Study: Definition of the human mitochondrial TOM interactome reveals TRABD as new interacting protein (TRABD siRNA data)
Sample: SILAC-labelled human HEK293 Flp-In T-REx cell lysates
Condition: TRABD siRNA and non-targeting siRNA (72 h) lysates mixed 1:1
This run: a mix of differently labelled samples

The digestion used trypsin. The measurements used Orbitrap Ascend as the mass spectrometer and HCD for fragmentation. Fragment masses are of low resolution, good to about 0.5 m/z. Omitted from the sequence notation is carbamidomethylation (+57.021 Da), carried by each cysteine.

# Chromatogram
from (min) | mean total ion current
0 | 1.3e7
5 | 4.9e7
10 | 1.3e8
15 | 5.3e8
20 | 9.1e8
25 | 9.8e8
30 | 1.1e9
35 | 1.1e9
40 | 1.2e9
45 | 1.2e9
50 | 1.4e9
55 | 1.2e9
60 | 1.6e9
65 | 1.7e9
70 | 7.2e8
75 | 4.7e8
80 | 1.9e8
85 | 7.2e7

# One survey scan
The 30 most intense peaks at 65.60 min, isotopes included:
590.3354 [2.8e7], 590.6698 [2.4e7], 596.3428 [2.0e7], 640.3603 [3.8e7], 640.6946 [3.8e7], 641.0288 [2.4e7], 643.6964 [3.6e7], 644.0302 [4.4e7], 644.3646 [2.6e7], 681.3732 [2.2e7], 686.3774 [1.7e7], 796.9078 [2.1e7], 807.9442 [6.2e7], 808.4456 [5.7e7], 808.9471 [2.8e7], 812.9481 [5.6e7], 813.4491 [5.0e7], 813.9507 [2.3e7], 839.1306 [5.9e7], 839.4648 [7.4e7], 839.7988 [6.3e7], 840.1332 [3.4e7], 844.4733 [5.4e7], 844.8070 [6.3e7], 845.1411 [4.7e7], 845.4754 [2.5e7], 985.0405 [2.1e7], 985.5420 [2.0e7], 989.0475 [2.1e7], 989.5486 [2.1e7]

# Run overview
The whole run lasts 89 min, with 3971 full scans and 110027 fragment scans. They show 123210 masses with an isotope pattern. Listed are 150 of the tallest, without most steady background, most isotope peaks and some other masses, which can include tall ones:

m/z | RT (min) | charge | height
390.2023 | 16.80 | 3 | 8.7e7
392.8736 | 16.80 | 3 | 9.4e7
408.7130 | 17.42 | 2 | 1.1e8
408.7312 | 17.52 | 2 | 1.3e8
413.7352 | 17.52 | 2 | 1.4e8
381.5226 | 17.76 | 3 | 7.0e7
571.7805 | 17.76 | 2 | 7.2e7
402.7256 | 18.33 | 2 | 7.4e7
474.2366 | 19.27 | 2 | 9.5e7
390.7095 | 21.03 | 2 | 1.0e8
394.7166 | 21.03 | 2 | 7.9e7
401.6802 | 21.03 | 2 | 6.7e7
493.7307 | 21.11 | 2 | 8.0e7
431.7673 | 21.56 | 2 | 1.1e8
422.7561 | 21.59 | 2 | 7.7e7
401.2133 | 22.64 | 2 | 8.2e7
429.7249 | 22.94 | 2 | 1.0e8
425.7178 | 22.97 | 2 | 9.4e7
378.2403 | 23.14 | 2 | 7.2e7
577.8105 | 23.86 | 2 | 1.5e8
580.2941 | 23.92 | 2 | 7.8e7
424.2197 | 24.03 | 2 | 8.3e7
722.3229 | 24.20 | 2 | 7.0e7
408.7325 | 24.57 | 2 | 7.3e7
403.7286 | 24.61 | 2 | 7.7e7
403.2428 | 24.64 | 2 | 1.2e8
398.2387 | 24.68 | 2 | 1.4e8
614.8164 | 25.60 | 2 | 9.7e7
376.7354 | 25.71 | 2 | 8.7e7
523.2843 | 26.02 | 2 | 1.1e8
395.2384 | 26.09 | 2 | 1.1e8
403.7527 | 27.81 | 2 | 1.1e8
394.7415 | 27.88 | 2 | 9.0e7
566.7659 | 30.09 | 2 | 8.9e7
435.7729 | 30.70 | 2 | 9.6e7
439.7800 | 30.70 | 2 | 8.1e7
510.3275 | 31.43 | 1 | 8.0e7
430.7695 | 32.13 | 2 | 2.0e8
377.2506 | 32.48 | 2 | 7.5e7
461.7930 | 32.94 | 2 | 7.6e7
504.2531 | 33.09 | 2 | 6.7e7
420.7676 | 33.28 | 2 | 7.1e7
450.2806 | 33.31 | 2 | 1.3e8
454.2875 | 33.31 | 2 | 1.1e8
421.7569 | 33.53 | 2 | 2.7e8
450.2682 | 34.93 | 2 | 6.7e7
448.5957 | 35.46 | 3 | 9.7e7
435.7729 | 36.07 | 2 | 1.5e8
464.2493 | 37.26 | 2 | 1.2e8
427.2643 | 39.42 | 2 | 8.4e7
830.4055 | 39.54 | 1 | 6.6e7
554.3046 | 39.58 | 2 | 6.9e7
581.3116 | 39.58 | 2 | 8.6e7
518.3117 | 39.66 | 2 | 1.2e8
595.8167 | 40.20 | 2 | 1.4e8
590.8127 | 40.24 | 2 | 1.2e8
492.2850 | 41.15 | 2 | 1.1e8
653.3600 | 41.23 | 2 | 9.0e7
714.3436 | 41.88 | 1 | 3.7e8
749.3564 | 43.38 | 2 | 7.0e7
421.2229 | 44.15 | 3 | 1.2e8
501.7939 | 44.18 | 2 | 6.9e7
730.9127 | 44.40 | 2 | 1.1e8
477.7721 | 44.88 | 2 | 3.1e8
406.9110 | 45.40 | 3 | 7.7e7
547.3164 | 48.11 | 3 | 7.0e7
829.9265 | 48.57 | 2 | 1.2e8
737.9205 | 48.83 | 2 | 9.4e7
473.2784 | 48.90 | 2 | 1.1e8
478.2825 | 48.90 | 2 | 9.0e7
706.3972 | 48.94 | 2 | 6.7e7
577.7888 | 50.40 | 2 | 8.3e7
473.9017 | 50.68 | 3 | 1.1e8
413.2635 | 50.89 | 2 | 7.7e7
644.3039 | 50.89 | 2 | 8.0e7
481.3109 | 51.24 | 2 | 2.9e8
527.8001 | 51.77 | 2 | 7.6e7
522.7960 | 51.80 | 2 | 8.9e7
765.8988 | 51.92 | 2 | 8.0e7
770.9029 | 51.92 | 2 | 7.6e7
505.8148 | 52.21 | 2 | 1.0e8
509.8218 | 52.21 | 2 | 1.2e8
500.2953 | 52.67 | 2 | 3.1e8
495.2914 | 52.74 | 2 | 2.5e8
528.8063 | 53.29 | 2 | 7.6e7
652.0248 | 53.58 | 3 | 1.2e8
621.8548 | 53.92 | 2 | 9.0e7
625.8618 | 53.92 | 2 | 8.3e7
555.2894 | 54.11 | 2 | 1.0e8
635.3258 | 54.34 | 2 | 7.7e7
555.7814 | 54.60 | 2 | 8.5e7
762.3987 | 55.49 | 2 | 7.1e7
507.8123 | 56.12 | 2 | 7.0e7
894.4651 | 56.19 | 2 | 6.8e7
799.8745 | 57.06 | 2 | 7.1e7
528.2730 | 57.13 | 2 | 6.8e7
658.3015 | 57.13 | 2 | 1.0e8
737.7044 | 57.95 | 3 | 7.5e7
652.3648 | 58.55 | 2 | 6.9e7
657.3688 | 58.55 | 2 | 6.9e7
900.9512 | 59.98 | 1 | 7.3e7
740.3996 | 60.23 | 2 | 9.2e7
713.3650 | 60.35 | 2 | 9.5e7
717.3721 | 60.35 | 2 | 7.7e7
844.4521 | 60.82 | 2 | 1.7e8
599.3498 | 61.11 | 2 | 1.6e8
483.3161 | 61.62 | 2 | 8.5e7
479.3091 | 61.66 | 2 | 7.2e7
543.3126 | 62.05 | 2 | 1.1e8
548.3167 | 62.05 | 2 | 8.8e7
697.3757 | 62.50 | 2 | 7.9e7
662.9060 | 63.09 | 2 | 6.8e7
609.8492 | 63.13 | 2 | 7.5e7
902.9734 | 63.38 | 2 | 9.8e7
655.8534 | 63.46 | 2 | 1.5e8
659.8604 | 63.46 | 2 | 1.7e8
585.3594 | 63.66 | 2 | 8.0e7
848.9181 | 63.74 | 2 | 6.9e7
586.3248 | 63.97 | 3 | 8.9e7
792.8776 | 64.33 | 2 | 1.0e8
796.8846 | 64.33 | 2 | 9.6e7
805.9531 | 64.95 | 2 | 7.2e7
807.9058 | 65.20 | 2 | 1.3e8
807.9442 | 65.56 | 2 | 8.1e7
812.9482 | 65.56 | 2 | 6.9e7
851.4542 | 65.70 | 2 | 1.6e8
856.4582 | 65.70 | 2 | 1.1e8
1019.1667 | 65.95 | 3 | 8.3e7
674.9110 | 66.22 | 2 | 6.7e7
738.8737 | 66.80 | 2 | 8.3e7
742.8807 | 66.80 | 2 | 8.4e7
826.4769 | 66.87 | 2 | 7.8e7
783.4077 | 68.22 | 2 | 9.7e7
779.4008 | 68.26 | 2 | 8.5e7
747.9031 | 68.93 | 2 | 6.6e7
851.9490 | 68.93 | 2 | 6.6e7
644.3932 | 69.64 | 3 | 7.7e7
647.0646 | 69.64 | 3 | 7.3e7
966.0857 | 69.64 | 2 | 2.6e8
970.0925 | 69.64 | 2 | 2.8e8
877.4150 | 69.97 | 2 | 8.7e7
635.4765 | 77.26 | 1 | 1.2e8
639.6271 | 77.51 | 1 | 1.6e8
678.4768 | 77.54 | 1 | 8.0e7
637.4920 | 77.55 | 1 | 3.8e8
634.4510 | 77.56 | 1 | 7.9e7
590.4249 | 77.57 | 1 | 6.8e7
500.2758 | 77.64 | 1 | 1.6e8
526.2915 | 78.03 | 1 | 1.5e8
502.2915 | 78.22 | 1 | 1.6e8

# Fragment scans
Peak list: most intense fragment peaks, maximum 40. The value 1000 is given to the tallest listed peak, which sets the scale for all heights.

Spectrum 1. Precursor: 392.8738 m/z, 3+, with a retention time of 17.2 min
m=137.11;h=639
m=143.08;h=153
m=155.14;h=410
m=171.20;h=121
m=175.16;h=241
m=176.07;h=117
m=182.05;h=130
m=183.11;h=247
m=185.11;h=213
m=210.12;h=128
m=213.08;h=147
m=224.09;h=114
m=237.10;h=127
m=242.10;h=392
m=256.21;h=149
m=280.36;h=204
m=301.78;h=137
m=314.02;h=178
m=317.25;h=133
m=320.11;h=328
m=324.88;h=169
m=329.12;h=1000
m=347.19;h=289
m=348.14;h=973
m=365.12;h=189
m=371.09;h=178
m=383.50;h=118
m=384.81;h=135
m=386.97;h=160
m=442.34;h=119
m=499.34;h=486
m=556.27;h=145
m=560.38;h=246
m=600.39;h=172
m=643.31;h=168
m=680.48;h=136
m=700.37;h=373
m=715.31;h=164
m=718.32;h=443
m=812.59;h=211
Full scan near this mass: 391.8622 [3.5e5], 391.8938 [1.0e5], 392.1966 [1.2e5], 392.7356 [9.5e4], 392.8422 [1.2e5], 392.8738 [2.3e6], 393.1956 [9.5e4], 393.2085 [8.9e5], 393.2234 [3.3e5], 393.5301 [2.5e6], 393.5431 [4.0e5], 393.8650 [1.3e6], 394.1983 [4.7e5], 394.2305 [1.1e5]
Peak assignments: 155.14 (y1); 242.10 (y2); 329.12 (y3); 442.34 (y4); 499.34 (y5); 600.39 (y6); 715.31 (y7); 812.59 (y8); 317.25 (y9 3+); 365.12 (b3); 183.11 (b3 2+); 137.11 (y1-H2O); 224.09 (y2-H2O); 210.12 (b2-H2O); 347.19 (b3-H2O); 348.14 (b3-NH3); 280.36 (b5-H2O 2+); 386.97 (parent-H2O 3+)
Interpretation: QVHPDTGISSK(+8)
Confidence: secure, 99%
Source protein: Histone H2B type 3-B (H2BC26, Q8N257) (or a close relative)

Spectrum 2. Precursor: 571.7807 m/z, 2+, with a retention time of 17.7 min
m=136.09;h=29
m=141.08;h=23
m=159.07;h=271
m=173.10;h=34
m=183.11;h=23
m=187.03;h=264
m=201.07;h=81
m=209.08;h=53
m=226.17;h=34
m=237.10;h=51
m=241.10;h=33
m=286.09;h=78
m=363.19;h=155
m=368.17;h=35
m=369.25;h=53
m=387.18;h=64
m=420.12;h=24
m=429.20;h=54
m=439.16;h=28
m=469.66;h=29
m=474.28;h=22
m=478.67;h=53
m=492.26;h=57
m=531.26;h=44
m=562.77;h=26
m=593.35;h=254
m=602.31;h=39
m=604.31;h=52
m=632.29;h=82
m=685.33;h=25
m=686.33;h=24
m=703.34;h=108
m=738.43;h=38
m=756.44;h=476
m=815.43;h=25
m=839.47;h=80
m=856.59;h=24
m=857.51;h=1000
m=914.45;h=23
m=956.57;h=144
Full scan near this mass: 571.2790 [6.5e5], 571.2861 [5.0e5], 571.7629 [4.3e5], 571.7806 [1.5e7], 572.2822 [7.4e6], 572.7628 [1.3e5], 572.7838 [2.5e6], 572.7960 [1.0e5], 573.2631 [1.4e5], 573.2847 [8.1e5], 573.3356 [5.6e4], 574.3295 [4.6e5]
Peak assignments: 226.17 (y2); 363.19 (y3); 492.26 (y4); 593.35 (y5); 756.44 (y6); 857.51 (y7); 429.20 (y7 2+); 956.57 (y8); 187.03 (b2); 286.09 (b3); 387.18 (b4); 209.08 (y2-NH3); 474.28 (y4-H2O); 738.43 (y6-H2O); 839.47 (y7-H2O); 369.25 (b4-H2O); 159.07 (a2); 562.77 (parent-H2O 2+); 136.09 (imm. Y)
Interpretation: DAVTYTEHAK(+8)
Confidence: secure, 99%
Source protein: Histone H4 (H4C1, P62805)

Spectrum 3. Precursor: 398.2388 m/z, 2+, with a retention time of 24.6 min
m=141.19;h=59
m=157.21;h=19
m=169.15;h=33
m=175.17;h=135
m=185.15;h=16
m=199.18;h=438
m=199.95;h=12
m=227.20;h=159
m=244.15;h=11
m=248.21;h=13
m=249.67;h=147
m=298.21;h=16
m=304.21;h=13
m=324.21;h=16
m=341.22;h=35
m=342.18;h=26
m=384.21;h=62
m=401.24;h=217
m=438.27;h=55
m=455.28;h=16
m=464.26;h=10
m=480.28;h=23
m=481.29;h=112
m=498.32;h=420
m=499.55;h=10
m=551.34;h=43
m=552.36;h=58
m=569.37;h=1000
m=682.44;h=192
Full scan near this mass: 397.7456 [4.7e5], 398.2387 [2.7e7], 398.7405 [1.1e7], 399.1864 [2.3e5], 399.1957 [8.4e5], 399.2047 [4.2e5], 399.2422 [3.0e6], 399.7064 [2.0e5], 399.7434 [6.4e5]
Peak assignments: 175.17 (y1); 304.21 (y2); 401.24 (y3); 498.32 (y4); 249.67 (y4 2+); 569.37 (y5); 682.44 (y6); 227.20 (b2); 298.21 (b3); 384.21 (y3-NH3); 480.28 (y4-H2O); 481.29 (y4-NH3); 551.34 (y5-H2O); 552.36 (y5-NH3); 199.18 (a2)
Interpretation: IIAPPER
Confidence: secure, 99%
Source protein: Actin, cytoplasmic 2 (ACTG1, P63261) (or a close relative)

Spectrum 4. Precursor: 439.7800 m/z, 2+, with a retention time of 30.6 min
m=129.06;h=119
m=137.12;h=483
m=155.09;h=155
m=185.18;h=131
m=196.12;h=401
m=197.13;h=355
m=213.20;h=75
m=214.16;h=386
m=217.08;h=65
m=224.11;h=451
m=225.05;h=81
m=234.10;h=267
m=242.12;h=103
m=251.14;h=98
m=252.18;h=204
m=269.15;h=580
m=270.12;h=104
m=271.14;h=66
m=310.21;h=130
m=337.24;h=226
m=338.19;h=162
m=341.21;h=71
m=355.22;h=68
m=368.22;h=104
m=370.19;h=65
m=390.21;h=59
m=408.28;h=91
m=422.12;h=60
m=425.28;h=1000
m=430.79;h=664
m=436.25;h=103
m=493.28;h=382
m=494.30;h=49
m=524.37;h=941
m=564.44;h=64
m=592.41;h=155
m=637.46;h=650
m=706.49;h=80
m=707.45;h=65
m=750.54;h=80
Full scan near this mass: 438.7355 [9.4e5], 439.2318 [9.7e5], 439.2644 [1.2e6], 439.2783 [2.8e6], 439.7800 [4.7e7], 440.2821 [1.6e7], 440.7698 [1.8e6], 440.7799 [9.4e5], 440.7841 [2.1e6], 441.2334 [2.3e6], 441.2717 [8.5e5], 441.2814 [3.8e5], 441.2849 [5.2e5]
Peak assignments: 155.09 (y1); 269.15 (y2); 368.22 (y3); 425.28 (y4); 213.20 (y4 2+); 524.37 (y5); 637.46 (y6); 750.54 (y7); 242.12 (b2); 355.22 (b3); 137.12 (y1-H2O); 251.14 (y2-H2O); 252.18 (y2-NH3); 408.28 (y4-NH3); 224.11 (b2-H2O); 337.24 (b3-H2O); 436.25 (b4-H2O); 493.28 (b5-H2O); 592.41 (b6-H2O); 706.49 (b7-H2O); 214.16 (a2); 430.79 (parent-H2O 2+)
Interpretation: QLIVGVNK(+8)
Confidence: secure, 99%
Source protein: Elongation factor 1-alpha 1 (EEF1A1, P68104) (or a close relative)

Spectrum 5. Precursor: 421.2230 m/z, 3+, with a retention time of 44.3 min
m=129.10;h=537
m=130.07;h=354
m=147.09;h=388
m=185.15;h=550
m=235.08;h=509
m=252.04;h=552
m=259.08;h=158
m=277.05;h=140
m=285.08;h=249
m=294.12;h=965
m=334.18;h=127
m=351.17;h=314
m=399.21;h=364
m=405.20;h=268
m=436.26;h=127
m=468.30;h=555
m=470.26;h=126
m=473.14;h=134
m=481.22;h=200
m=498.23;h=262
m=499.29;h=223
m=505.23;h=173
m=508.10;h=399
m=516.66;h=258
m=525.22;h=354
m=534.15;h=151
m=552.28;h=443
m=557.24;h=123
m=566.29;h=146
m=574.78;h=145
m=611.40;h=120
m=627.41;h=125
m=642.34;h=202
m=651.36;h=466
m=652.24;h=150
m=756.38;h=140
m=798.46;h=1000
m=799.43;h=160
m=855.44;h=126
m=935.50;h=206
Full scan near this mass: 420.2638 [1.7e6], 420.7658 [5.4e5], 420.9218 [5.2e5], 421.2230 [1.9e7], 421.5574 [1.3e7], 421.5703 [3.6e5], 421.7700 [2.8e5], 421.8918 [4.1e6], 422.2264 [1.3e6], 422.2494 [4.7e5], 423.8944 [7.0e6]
Peak assignments: 147.09 (y1); 294.12 (y2); 552.28 (y4); 651.36 (y5); 798.46 (y6); 935.50 (y7); 468.30 (y7 2+); 525.22 (y8 2+); 574.78 (y9 2+); 611.40 (b5); 129.10 (y1-H2O); 405.20 (y3-H2O); 185.15 (a2); 436.26 (a4); 652.24 (y5 13C); 799.43 (y6 13C)
Interpretation: LVNHFVEEFK
Confidence: secure, 99%
Source protein: Heat shock 70 kDa protein 1A (HSPA1A, P0DMV8)

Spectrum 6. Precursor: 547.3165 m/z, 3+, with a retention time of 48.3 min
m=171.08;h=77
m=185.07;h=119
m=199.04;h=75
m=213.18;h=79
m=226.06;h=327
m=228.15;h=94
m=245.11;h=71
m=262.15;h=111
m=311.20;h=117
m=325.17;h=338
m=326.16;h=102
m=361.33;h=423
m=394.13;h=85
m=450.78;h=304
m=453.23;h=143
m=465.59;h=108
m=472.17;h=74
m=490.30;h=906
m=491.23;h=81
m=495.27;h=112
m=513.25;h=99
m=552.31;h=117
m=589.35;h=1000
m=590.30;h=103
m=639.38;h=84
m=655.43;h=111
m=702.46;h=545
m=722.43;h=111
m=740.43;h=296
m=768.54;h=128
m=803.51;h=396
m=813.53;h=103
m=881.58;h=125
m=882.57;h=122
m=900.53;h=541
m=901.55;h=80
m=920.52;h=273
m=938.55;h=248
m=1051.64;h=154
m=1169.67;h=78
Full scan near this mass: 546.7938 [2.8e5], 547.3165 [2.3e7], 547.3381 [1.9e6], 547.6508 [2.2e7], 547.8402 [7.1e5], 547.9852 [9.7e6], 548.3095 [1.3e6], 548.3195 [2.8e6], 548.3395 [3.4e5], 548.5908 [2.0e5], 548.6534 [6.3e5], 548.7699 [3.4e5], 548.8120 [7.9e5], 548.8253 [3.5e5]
Peak assignments: 262.15 (y2); 361.33 (y3); 490.30 (y4); 589.35 (y5); 702.46 (y6); 803.51 (y7); 900.53 (y8); 450.78 (y8 2+); 228.15 (b2); 325.17 (b3); 453.23 (b4); 552.31 (b5); 639.38 (b6); 740.43 (b7); 938.55 (b9); 1051.64 (b10); 245.11 (y2-NH3); 472.17 (y4-H2O); 1169.67 (y11-H2O); 722.43 (b7-H2O); 920.52 (b9-H2O); 491.23 (y4 13C); 590.30 (y5 13C); 901.55 (y8 13C)
Interpretation: KVPQVSTPTLVEVSR
Confidence: secure, 99%
Source protein: Albumin (ALB, P02769, Bos taurus), a common contaminant

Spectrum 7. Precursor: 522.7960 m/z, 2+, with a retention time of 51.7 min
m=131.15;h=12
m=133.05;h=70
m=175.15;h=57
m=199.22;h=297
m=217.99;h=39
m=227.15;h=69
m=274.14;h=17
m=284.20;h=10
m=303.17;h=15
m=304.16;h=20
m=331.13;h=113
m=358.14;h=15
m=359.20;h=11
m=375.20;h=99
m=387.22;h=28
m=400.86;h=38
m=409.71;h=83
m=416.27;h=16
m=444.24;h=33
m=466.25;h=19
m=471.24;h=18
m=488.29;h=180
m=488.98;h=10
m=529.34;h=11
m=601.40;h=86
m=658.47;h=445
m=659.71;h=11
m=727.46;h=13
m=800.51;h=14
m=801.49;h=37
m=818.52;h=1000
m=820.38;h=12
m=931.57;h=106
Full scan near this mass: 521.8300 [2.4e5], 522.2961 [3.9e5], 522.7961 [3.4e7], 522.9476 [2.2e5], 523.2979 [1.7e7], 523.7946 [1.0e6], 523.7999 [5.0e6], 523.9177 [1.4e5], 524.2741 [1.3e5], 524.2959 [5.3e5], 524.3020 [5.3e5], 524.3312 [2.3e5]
Peak assignments: 175.15 (y1); 304.16 (y2); 375.20 (y3); 488.29 (y4); 601.40 (y5); 658.47 (y6); 818.52 (y7); 409.71 (y7 2+); 931.57 (y8); 227.15 (b2); 387.22 (b3); 444.24 (b4); 801.49 (y7-NH3); 400.86 (y7-H2O 2+); 199.22 (a2)
Interpretation: LLCGLLAER
Confidence: secure, 99%
Source protein: Macrophage migration inhibitory factor (MIF, P14174)

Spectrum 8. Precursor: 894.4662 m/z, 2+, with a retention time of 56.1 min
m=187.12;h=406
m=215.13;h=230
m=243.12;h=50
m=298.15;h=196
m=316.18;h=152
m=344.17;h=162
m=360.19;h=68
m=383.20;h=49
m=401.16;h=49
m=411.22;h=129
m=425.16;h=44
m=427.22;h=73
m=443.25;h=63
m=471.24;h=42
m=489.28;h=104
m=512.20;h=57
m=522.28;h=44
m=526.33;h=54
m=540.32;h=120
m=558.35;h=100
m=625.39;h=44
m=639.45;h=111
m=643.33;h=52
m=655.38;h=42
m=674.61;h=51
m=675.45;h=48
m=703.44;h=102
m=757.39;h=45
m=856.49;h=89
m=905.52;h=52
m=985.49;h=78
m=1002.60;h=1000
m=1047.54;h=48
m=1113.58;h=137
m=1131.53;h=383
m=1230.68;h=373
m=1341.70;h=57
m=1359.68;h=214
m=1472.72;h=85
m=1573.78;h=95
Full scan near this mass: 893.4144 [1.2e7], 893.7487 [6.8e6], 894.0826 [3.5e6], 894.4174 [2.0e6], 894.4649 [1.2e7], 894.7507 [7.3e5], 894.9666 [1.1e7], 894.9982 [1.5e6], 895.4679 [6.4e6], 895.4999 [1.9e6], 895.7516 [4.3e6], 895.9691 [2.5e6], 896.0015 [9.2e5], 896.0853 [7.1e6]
Peak assignments: 360.19 (y3); 489.28 (y4); 703.44 (y6); 905.52 (y8); 1002.60 (y9); 1131.53 (y10); 1230.68 (y11); 1359.68 (y12); 1472.72 (y13); 1573.78 (y14); 215.13 (b2); 316.18 (b3); 558.35 (b5); 471.24 (y4-H2O); 985.49 (y9-NH3); 1113.58 (y10-H2O); 1341.70 (y12-H2O); 298.15 (b3-H2O); 411.22 (b4-H2O); 540.32 (b5-H2O); 639.45 (b6-H2O); 187.12 (a2); 401.16 (a4)
Interpretation: TITLEVEPSDTIENVK
Confidence: secure, 99%
Source protein: Ubiquitin-ribosomal protein eS31 fusion protein (RPS27A, P62979) (or a close relative)

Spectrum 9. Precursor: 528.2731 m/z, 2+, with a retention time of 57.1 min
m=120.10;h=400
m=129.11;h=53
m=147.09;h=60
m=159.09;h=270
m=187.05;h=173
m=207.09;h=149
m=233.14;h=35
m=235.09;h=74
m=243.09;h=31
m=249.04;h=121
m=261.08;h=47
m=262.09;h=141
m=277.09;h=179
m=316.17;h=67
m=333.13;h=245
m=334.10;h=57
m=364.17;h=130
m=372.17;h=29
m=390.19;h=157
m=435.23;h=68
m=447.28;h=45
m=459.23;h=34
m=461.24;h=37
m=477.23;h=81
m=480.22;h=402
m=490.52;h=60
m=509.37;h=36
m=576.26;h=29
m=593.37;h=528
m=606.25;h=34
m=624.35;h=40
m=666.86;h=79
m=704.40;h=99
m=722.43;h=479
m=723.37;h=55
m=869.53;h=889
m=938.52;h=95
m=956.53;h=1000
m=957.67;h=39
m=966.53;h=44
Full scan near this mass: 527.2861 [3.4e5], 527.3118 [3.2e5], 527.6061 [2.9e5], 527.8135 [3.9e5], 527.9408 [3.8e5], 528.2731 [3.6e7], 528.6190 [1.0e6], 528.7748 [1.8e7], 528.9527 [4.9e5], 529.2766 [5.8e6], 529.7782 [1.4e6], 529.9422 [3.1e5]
Peak assignments: 147.09 (y1); 262.09 (y2); 333.13 (y3); 480.22 (y4); 593.37 (y5); 722.43 (y6); 869.53 (y7); 956.53 (y8); 187.05 (b2); 723.37 (b6); 129.11 (y1-H2O); 704.40 (y6-H2O); 938.52 (y8-H2O); 159.09 (a2); 120.10 (imm. F); 957.67 (y8 13C)
Interpretation: VSFELFADK
Confidence: secure, 99%
Source protein: Peptidyl-prolyl cis-trans isomerase A (PPIA, P62937)

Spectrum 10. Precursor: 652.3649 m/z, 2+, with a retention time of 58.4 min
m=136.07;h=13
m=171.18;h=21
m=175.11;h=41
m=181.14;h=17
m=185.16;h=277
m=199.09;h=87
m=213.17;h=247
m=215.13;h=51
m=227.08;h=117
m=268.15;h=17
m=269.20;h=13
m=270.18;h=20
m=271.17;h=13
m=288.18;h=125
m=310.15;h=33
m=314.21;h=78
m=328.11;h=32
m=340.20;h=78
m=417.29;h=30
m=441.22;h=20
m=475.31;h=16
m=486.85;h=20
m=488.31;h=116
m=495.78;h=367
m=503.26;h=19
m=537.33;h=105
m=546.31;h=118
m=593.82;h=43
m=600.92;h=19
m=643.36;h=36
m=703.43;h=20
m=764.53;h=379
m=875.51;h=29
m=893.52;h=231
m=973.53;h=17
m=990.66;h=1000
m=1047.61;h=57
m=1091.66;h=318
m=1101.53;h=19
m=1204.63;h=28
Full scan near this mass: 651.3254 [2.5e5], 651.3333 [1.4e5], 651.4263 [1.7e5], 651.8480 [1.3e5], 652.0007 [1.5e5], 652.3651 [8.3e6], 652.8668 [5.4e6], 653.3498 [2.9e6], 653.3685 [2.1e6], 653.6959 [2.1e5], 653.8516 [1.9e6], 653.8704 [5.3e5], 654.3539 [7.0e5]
Peak assignments: 175.11 (y1); 288.18 (y2); 417.29 (y3); 488.31 (y4); 764.53 (y6); 893.52 (y7); 990.66 (y8); 495.78 (y8 2+); 1091.66 (y9); 546.31 (y9 2+); 1204.63 (y10); 213.17 (b2); 314.21 (b3); 270.18 (y2-H2O); 875.51 (y7-H2O); 537.33 (y9-H2O 2+); 593.82 (y10-H2O 2+); 185.16 (a2); 643.36 (parent-H2O 2+); 136.07 (imm. Y)
Interpretation: VLTPELYAELR
Confidence: secure, 98%
Source protein: Creatine kinase B-type (CKB, P12277)

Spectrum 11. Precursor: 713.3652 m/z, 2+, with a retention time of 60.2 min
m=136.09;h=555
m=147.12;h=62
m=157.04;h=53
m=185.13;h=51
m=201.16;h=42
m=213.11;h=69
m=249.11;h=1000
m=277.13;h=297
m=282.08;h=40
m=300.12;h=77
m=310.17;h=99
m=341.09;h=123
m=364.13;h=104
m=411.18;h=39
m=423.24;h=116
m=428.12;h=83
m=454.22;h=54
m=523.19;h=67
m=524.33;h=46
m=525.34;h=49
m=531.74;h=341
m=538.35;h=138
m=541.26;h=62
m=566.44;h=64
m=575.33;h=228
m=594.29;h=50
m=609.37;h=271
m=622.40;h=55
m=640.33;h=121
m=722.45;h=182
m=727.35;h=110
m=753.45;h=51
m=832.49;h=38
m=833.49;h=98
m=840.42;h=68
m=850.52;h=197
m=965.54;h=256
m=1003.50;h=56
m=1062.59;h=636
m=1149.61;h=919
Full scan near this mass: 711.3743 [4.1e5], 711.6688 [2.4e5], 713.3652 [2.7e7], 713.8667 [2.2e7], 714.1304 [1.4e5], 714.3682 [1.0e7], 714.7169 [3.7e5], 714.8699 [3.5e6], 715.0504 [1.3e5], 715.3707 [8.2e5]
Peak assignments: 147.12 (y1); 310.17 (y2); 423.24 (y3); 538.35 (y4); 609.37 (y5); 722.45 (y6); 850.52 (y7); 965.54 (y8); 1062.59 (y9); 531.74 (y9 2+); 1149.61 (y10); 575.33 (y10 2+); 277.13 (b2); 364.13 (b3); 1003.50 (b9); 832.49 (y7-H2O); 833.49 (y7-NH3); 566.44 (y10-H2O 2+); 249.11 (a2)
Interpretation: YISPDQLADLYK
Confidence: secure, 99%
Source protein: Alpha-enolase (ENO1, P06733)

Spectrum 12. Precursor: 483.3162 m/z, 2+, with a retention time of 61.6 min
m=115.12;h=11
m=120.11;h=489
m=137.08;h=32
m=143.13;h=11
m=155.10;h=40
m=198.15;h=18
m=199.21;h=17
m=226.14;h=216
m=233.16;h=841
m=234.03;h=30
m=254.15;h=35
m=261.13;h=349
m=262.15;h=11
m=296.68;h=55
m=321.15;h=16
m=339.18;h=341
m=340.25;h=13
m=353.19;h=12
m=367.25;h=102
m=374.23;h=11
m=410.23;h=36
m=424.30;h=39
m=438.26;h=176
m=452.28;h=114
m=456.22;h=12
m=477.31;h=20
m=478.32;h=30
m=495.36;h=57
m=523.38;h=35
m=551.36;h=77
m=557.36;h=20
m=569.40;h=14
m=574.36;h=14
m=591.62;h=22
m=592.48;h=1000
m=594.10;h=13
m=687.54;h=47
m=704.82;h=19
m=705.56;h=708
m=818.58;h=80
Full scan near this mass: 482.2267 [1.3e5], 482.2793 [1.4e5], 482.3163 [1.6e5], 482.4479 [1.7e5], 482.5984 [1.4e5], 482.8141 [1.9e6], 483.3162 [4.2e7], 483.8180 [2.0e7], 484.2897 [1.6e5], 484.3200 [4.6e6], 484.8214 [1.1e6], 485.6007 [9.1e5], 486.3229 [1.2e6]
Peak assignments: 155.10 (y1); 254.15 (y2); 367.25 (y3); 495.36 (y4); 592.48 (y5); 296.68 (y5 2+); 705.56 (y6); 818.58 (y7); 261.13 (b2); 374.23 (b3); 137.08 (y1-H2O); 477.31 (y4-H2O); 478.32 (y4-NH3); 687.54 (y6-H2O); 233.16 (a2)
Interpretation: FIIPQIVK(+8)
Confidence: secure, 99%
Source protein: L-lactate dehydrogenase B chain (LDHB, P07195)

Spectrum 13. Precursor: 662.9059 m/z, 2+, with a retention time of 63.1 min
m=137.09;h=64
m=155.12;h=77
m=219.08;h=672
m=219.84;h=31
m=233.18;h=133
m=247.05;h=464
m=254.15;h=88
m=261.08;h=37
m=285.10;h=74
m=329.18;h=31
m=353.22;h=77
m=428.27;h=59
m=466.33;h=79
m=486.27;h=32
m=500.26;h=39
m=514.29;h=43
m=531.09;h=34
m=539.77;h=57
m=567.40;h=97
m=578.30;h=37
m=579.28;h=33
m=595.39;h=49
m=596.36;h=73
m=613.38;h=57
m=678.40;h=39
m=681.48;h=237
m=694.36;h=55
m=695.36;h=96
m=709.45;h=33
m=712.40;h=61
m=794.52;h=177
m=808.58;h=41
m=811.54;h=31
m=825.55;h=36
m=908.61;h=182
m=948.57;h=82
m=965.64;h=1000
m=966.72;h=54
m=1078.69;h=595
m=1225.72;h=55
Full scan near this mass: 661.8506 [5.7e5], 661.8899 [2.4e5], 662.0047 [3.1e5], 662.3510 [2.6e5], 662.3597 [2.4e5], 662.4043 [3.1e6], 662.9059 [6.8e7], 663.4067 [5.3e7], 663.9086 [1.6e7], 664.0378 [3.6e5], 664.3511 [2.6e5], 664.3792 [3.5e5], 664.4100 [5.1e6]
Peak assignments: 155.12 (y1); 254.15 (y2); 353.22 (y3); 466.33 (y4); 567.40 (y5); 681.48 (y6); 794.52 (y7); 908.61 (y8); 965.64 (y9); 1078.69 (y10); 539.77 (y10 2+); 1225.72 (y11); 613.38 (y11 2+); 247.05 (b2); 137.09 (y1-H2O); 948.57 (y9-NH3); 514.29 (b5-NH3); 219.08 (a2); 966.72 (y9 13C)
Interpretation: VFIGNLNTLVVK(+8)
Confidence: secure, 99%
Source protein: Heterogeneous nuclear ribonucleoproteins C1/C2 (HNRNPC, P07910) (or a close relative)

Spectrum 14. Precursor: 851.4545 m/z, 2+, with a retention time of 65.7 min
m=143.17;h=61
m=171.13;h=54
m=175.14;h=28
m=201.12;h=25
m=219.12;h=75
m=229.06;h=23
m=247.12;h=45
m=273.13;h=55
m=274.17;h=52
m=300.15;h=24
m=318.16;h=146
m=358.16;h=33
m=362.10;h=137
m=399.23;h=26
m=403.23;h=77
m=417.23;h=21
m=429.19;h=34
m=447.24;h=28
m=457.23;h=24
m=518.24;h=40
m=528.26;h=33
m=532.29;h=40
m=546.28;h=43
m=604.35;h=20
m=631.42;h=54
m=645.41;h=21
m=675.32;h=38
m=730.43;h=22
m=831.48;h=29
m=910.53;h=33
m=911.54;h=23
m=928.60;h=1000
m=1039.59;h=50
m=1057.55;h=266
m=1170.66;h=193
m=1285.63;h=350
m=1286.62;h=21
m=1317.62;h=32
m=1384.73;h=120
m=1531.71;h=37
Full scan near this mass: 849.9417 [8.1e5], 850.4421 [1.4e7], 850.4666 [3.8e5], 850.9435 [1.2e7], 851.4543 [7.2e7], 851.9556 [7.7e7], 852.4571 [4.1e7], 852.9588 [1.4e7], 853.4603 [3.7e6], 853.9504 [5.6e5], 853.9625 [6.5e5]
Peak assignments: 175.14 (y1); 274.17 (y2); 403.23 (y3); 518.24 (y4); 631.42 (y5); 730.43 (y6); 831.48 (y7); 928.60 (y8); 1057.55 (y9); 1170.66 (y10); 1285.63 (y11); 1384.73 (y12); 1531.71 (y13); 171.13 (b2); 318.16 (b3); 417.23 (b4); 532.29 (b5); 645.41 (b6); 910.53 (y8-H2O); 1039.59 (y9-H2O); 300.15 (b3-H2O); 399.23 (b4-H2O); 143.17 (a2); 1286.62 (y11 13C)
Interpretation: AVFVDLEPTVIDEVR
Confidence: secure, 99%
Source protein: Tubulin alpha-1A chain (TUBA1A, Q71U36) (or a close relative)

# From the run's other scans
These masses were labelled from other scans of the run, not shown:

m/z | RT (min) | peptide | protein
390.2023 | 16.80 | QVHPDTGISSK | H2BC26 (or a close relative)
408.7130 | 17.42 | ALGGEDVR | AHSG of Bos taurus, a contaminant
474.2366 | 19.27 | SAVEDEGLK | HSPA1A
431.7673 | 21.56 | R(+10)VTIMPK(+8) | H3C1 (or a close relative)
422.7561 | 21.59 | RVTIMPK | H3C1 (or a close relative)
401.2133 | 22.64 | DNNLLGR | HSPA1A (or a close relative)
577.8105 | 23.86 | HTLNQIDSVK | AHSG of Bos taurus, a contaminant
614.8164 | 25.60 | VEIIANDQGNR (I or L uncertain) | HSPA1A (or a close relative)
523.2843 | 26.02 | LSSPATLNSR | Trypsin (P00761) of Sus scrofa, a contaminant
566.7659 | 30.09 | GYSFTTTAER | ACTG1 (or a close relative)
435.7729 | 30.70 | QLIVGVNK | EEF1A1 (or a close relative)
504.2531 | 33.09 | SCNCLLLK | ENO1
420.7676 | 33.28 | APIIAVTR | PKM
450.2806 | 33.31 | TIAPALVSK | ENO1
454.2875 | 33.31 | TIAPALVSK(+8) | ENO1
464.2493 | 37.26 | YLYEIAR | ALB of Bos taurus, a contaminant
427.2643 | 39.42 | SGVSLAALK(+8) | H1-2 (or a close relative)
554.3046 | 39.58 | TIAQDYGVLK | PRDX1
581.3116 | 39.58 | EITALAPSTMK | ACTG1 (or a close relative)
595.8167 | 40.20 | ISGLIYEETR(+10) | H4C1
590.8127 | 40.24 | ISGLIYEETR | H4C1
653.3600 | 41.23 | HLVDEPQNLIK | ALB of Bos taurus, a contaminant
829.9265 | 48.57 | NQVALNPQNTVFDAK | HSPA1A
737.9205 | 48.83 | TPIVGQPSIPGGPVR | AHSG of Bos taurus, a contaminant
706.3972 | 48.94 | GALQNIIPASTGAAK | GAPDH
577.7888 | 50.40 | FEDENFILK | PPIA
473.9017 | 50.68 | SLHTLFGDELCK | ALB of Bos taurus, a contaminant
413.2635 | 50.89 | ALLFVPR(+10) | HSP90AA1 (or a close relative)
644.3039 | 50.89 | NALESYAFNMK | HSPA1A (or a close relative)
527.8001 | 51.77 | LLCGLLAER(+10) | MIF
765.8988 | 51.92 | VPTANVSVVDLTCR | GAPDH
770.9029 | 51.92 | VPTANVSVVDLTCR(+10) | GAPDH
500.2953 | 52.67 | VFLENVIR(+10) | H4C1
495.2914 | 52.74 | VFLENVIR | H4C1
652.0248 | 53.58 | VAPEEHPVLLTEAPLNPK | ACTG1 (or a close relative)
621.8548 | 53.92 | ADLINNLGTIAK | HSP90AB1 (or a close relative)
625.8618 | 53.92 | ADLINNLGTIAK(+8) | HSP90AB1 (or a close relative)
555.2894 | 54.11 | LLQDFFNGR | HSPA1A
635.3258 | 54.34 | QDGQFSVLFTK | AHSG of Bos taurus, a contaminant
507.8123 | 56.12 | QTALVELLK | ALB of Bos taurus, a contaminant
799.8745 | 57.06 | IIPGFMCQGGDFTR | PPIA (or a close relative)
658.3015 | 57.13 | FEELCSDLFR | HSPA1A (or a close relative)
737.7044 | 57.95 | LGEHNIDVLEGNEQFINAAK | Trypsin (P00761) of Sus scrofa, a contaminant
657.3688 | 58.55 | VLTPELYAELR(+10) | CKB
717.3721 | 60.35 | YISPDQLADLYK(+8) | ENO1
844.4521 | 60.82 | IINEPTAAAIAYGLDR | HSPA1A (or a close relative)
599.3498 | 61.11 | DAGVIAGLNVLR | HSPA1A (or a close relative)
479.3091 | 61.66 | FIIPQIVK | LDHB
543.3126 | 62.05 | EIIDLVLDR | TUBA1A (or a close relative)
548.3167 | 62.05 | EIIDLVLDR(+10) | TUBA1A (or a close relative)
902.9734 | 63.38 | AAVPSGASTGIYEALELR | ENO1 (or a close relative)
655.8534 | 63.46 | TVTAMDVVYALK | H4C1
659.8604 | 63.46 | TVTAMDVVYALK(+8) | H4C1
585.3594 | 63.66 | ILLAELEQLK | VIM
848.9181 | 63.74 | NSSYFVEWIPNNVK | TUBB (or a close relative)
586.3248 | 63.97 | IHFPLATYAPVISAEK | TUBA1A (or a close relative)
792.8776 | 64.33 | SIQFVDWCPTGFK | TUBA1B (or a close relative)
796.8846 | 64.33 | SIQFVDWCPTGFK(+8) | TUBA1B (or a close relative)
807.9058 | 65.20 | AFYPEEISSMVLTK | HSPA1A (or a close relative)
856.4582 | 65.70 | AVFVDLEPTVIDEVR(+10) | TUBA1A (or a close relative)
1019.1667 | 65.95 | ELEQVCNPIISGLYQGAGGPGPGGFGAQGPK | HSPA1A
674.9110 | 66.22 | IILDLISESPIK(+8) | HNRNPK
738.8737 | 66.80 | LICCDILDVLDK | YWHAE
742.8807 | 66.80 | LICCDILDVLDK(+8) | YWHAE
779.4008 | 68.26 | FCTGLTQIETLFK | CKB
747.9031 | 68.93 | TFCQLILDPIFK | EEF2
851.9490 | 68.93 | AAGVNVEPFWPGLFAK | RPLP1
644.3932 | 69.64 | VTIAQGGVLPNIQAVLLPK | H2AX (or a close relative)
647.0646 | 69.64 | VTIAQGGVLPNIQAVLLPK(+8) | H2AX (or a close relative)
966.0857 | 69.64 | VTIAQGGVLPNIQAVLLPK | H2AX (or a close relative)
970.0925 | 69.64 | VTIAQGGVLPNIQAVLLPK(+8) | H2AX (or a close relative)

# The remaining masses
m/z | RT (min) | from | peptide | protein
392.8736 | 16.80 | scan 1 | QVHPDTGISSK(+8) | H2BC26 (or a close relative)
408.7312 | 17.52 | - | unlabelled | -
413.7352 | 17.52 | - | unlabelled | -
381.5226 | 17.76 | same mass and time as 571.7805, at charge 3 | DAVTYTEHAK(+8) | H4C1
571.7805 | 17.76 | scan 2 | DAVTYTEHAK(+8) | H4C1
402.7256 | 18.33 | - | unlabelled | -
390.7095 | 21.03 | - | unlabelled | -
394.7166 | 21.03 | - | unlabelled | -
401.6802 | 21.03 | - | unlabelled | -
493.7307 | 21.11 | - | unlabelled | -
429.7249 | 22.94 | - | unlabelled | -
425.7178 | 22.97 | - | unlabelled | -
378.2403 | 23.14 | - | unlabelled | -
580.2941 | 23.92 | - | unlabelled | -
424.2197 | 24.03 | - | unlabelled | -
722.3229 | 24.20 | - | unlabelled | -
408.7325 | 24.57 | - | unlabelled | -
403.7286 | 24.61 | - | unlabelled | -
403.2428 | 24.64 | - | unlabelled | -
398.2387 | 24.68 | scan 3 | IIAPPER | ACTG1 (or a close relative)
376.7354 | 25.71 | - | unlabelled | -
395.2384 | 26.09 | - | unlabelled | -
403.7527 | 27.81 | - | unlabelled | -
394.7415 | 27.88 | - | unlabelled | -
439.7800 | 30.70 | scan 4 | QLIVGVNK(+8) | EEF1A1 (or a close relative)
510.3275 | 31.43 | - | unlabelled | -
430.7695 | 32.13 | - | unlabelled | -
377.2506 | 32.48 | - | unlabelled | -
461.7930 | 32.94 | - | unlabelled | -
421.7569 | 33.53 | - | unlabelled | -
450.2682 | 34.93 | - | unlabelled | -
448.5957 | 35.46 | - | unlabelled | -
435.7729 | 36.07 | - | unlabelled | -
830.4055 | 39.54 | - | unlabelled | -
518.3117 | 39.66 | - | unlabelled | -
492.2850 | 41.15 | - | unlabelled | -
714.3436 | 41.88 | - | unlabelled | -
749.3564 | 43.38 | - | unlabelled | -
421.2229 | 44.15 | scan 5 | LVNHFVEEFK | HSPA1A
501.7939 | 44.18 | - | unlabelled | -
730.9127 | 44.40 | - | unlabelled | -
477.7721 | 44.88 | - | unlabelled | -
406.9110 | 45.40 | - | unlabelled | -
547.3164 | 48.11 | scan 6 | KVPQVSTPTLVEVSR | ALB of Bos taurus, a contaminant
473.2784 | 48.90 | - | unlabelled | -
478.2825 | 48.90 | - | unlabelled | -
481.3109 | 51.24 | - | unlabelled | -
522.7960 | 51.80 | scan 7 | LLCGLLAER | MIF
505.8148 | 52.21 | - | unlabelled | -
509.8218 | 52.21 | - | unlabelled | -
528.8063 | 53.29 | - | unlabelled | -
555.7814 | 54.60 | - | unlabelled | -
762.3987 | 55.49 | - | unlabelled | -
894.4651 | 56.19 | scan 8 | TITLEVEPSDTIENVK | RPS27A (or a close relative)
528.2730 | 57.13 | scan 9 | VSFELFADK | PPIA
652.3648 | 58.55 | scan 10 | VLTPELYAELR | CKB
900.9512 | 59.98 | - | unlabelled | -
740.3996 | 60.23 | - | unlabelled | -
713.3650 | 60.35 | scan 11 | YISPDQLADLYK | ENO1
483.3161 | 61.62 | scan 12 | FIIPQIVK(+8) | LDHB
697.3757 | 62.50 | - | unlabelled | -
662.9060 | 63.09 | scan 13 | VFIGNLNTLVVK(+8) | HNRNPC (or a close relative)
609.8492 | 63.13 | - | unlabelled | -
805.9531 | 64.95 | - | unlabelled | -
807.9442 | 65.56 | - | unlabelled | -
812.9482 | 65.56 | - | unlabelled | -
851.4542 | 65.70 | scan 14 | AVFVDLEPTVIDEVR | TUBA1A (or a close relative)
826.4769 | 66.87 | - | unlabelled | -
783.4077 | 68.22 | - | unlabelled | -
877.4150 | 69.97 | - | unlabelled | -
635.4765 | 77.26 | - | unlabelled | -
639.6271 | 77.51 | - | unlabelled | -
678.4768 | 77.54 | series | likely a PEG-type polymer or detergent, one of a series with steps of C2H4O | -
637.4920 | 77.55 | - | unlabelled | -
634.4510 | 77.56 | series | likely a PEG-type polymer or detergent, one of a series with steps of C2H4O | -
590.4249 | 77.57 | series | likely a PEG-type polymer or detergent, one of a series with steps of C2H4O | -
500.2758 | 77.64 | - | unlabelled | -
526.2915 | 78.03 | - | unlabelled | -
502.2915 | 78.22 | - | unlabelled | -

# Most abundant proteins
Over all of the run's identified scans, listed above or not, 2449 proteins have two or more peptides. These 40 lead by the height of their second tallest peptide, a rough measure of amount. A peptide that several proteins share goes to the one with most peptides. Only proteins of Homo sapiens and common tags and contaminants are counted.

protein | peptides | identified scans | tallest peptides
Histone H2AX (H2AX, P16104) | 10 | 31 | 2.8e8 2.5e8 1.4e8
Histone H4 (H4C1, P62805) | 9 | 43 | 3.1e8 1.7e8 1.4e8
Heat shock 70 kDa protein 1A (HSPA1A, P0DMV8) | 48 | 149 | 1.7e8 1.6e8 1.3e8
Albumin (ALB, P02769, Bos taurus), a common contaminant | 65 | 159 | 1.9e8 1.2e8 1.1e8
Actin, cytoplasmic 2 (ACTG1, P63261) | 31 | 85 | 1.4e8 1.2e8 1.2e8
Elongation factor 1-alpha 1 (EEF1A1, P68104) (or a close relative) | 28 | 71 | 1.2e8 1.2e8 9.6e7
Tubulin alpha-1A chain (TUBA1A, Q71U36) (or a close relative) | 29 | 78 | 1.6e8 1.1e8 8.9e7
Alpha-2-HS-glycoprotein (AHSG, P12763, Bos taurus), a common contaminant | 16 | 47 | 1.5e8 1.1e8 9.4e7
Histone H3.1 (H3C1, P68431) | 9 | 29 | 1.5e8 1.1e8 6.2e7
Alpha-enolase (ENO1, P06733) | 29 | 86 | 1.3e8 9.8e7 9.5e7
Histone H2B type 3-B (H2BC26, Q8N257) (or a close relative) | 8 | 25 | 2.7e8 9.7e7 9.4e7
14-3-3 protein epsilon (YWHAE, P62258) | 23 | 56 | 8.4e7 7.7e7 4.4e7
Trypsin (P00761, Sus scrofa), a common contaminant | 9 | 24 | 1.1e8 7.5e7 6.2e7
Heat shock protein HSP 90-beta (HSP90AB1, P08238) | 55 | 148 | 9.0e7 7.4e7 6.2e7
Peptidyl-prolyl cis-trans isomerase A (PPIA, P62937) | 18 | 56 | 8.3e7 7.1e7 6.8e7
Creatine kinase B-type (CKB, P12277) | 19 | 64 | 8.5e7 6.9e7 5.0e7
Glyceraldehyde-3-phosphate dehydrogenase (GAPDH, P04406) | 19 | 67 | 8.0e7 6.7e7 6.4e7
Ubiquitin-ribosomal protein eS31 fusion protein (RPS27A, P62979) | 12 | 24 | 6.8e7 6.5e7 2.0e7
Histone H1.2 (H1-2, P16403) | 9 | 18 | 8.4e7 6.5e7 4.9e7
Tubulin beta chain (TUBB, P07437) | 33 | 97 | 6.9e7 6.3e7 5.6e7
Peroxiredoxin-1 (PRDX1, Q06830) | 18 | 32 | 6.9e7 5.9e7 4.4e7
Vimentin (VIM, P08670) | 40 | 84 | 8.0e7 5.5e7 4.4e7
Heat shock protein HSP 90-alpha (HSP90AA1, P07900) | 31 | 82 | 7.7e7 5.4e7 2.7e7
Pyruvate kinase PKM (PKM, P14618) | 37 | 88 | 7.1e7 5.3e7 5.0e7
Elongation factor 2 (EEF2, P13639) | 57 | 137 | 6.6e7 4.8e7 4.7e7
L-lactate dehydrogenase B chain (LDHB, P07195) | 22 | 65 | 8.5e7 4.5e7 4.4e7
Heat shock cognate 71 kDa protein (HSPA8, P11142) | 33 | 92 | 6.8e7 4.3e7 3.9e7
Ubiquitin carboxyl-terminal hydrolase isozyme L1 (UCHL1, P09936) | 16 | 44 | 4.3e7 4.2e7 3.5e7
Profilin-1 (PFN1, P07737) | 10 | 24 | 9.8e7 4.0e7 3.5e7
60 kDa heat shock protein, mitochondrial (HSPD1, P10809) | 35 | 78 | 4.1e7 3.9e7 3.8e7
Heterogeneous nuclear ribonucleoprotein D0 (HNRNPD, Q14103) | 19 | 34 | 4.7e7 3.7e7 2.4e7
Triosephosphate isomerase (TPI1, P60174) | 18 | 53 | 8.0e7 3.6e7 3.4e7
GTP-binding nuclear protein Ran (RAN, P62826) | 7 | 11 | 4.3e7 3.6e7 3.4e7
10 kDa heat shock protein, mitochondrial (HSPE1, P61604) | 9 | 17 | 3.7e7 3.4e7 2.0e7
Heterogeneous nuclear ribonucleoprotein K (HNRNPK, P61978) | 24 | 67 | 6.7e7 3.3e7 2.6e7
Fructose-bisphosphate aldolase A (ALDOA, P04075) | 28 | 58 | 3.7e7 3.2e7 3.0e7
Heterogeneous nuclear ribonucleoproteins A2/B1 (HNRNPA2B1, P22626) | 21 | 55 | 3.4e7 3.2e7 3.1e7
Alpha-1-antiproteinase (SERPINA1, P34955, Bos taurus), a common contaminant | 19 | 37 | 5.8e7 3.2e7 2.8e7
Tubulin alpha-1B chain (TUBA1B, P68363) (or a close relative) | 2 | 9 | 1.0e8 3.2e7
Nucleophosmin (NPM1, P06748) | 15 | 39 | 3.1e7 3.0e7 2.1e7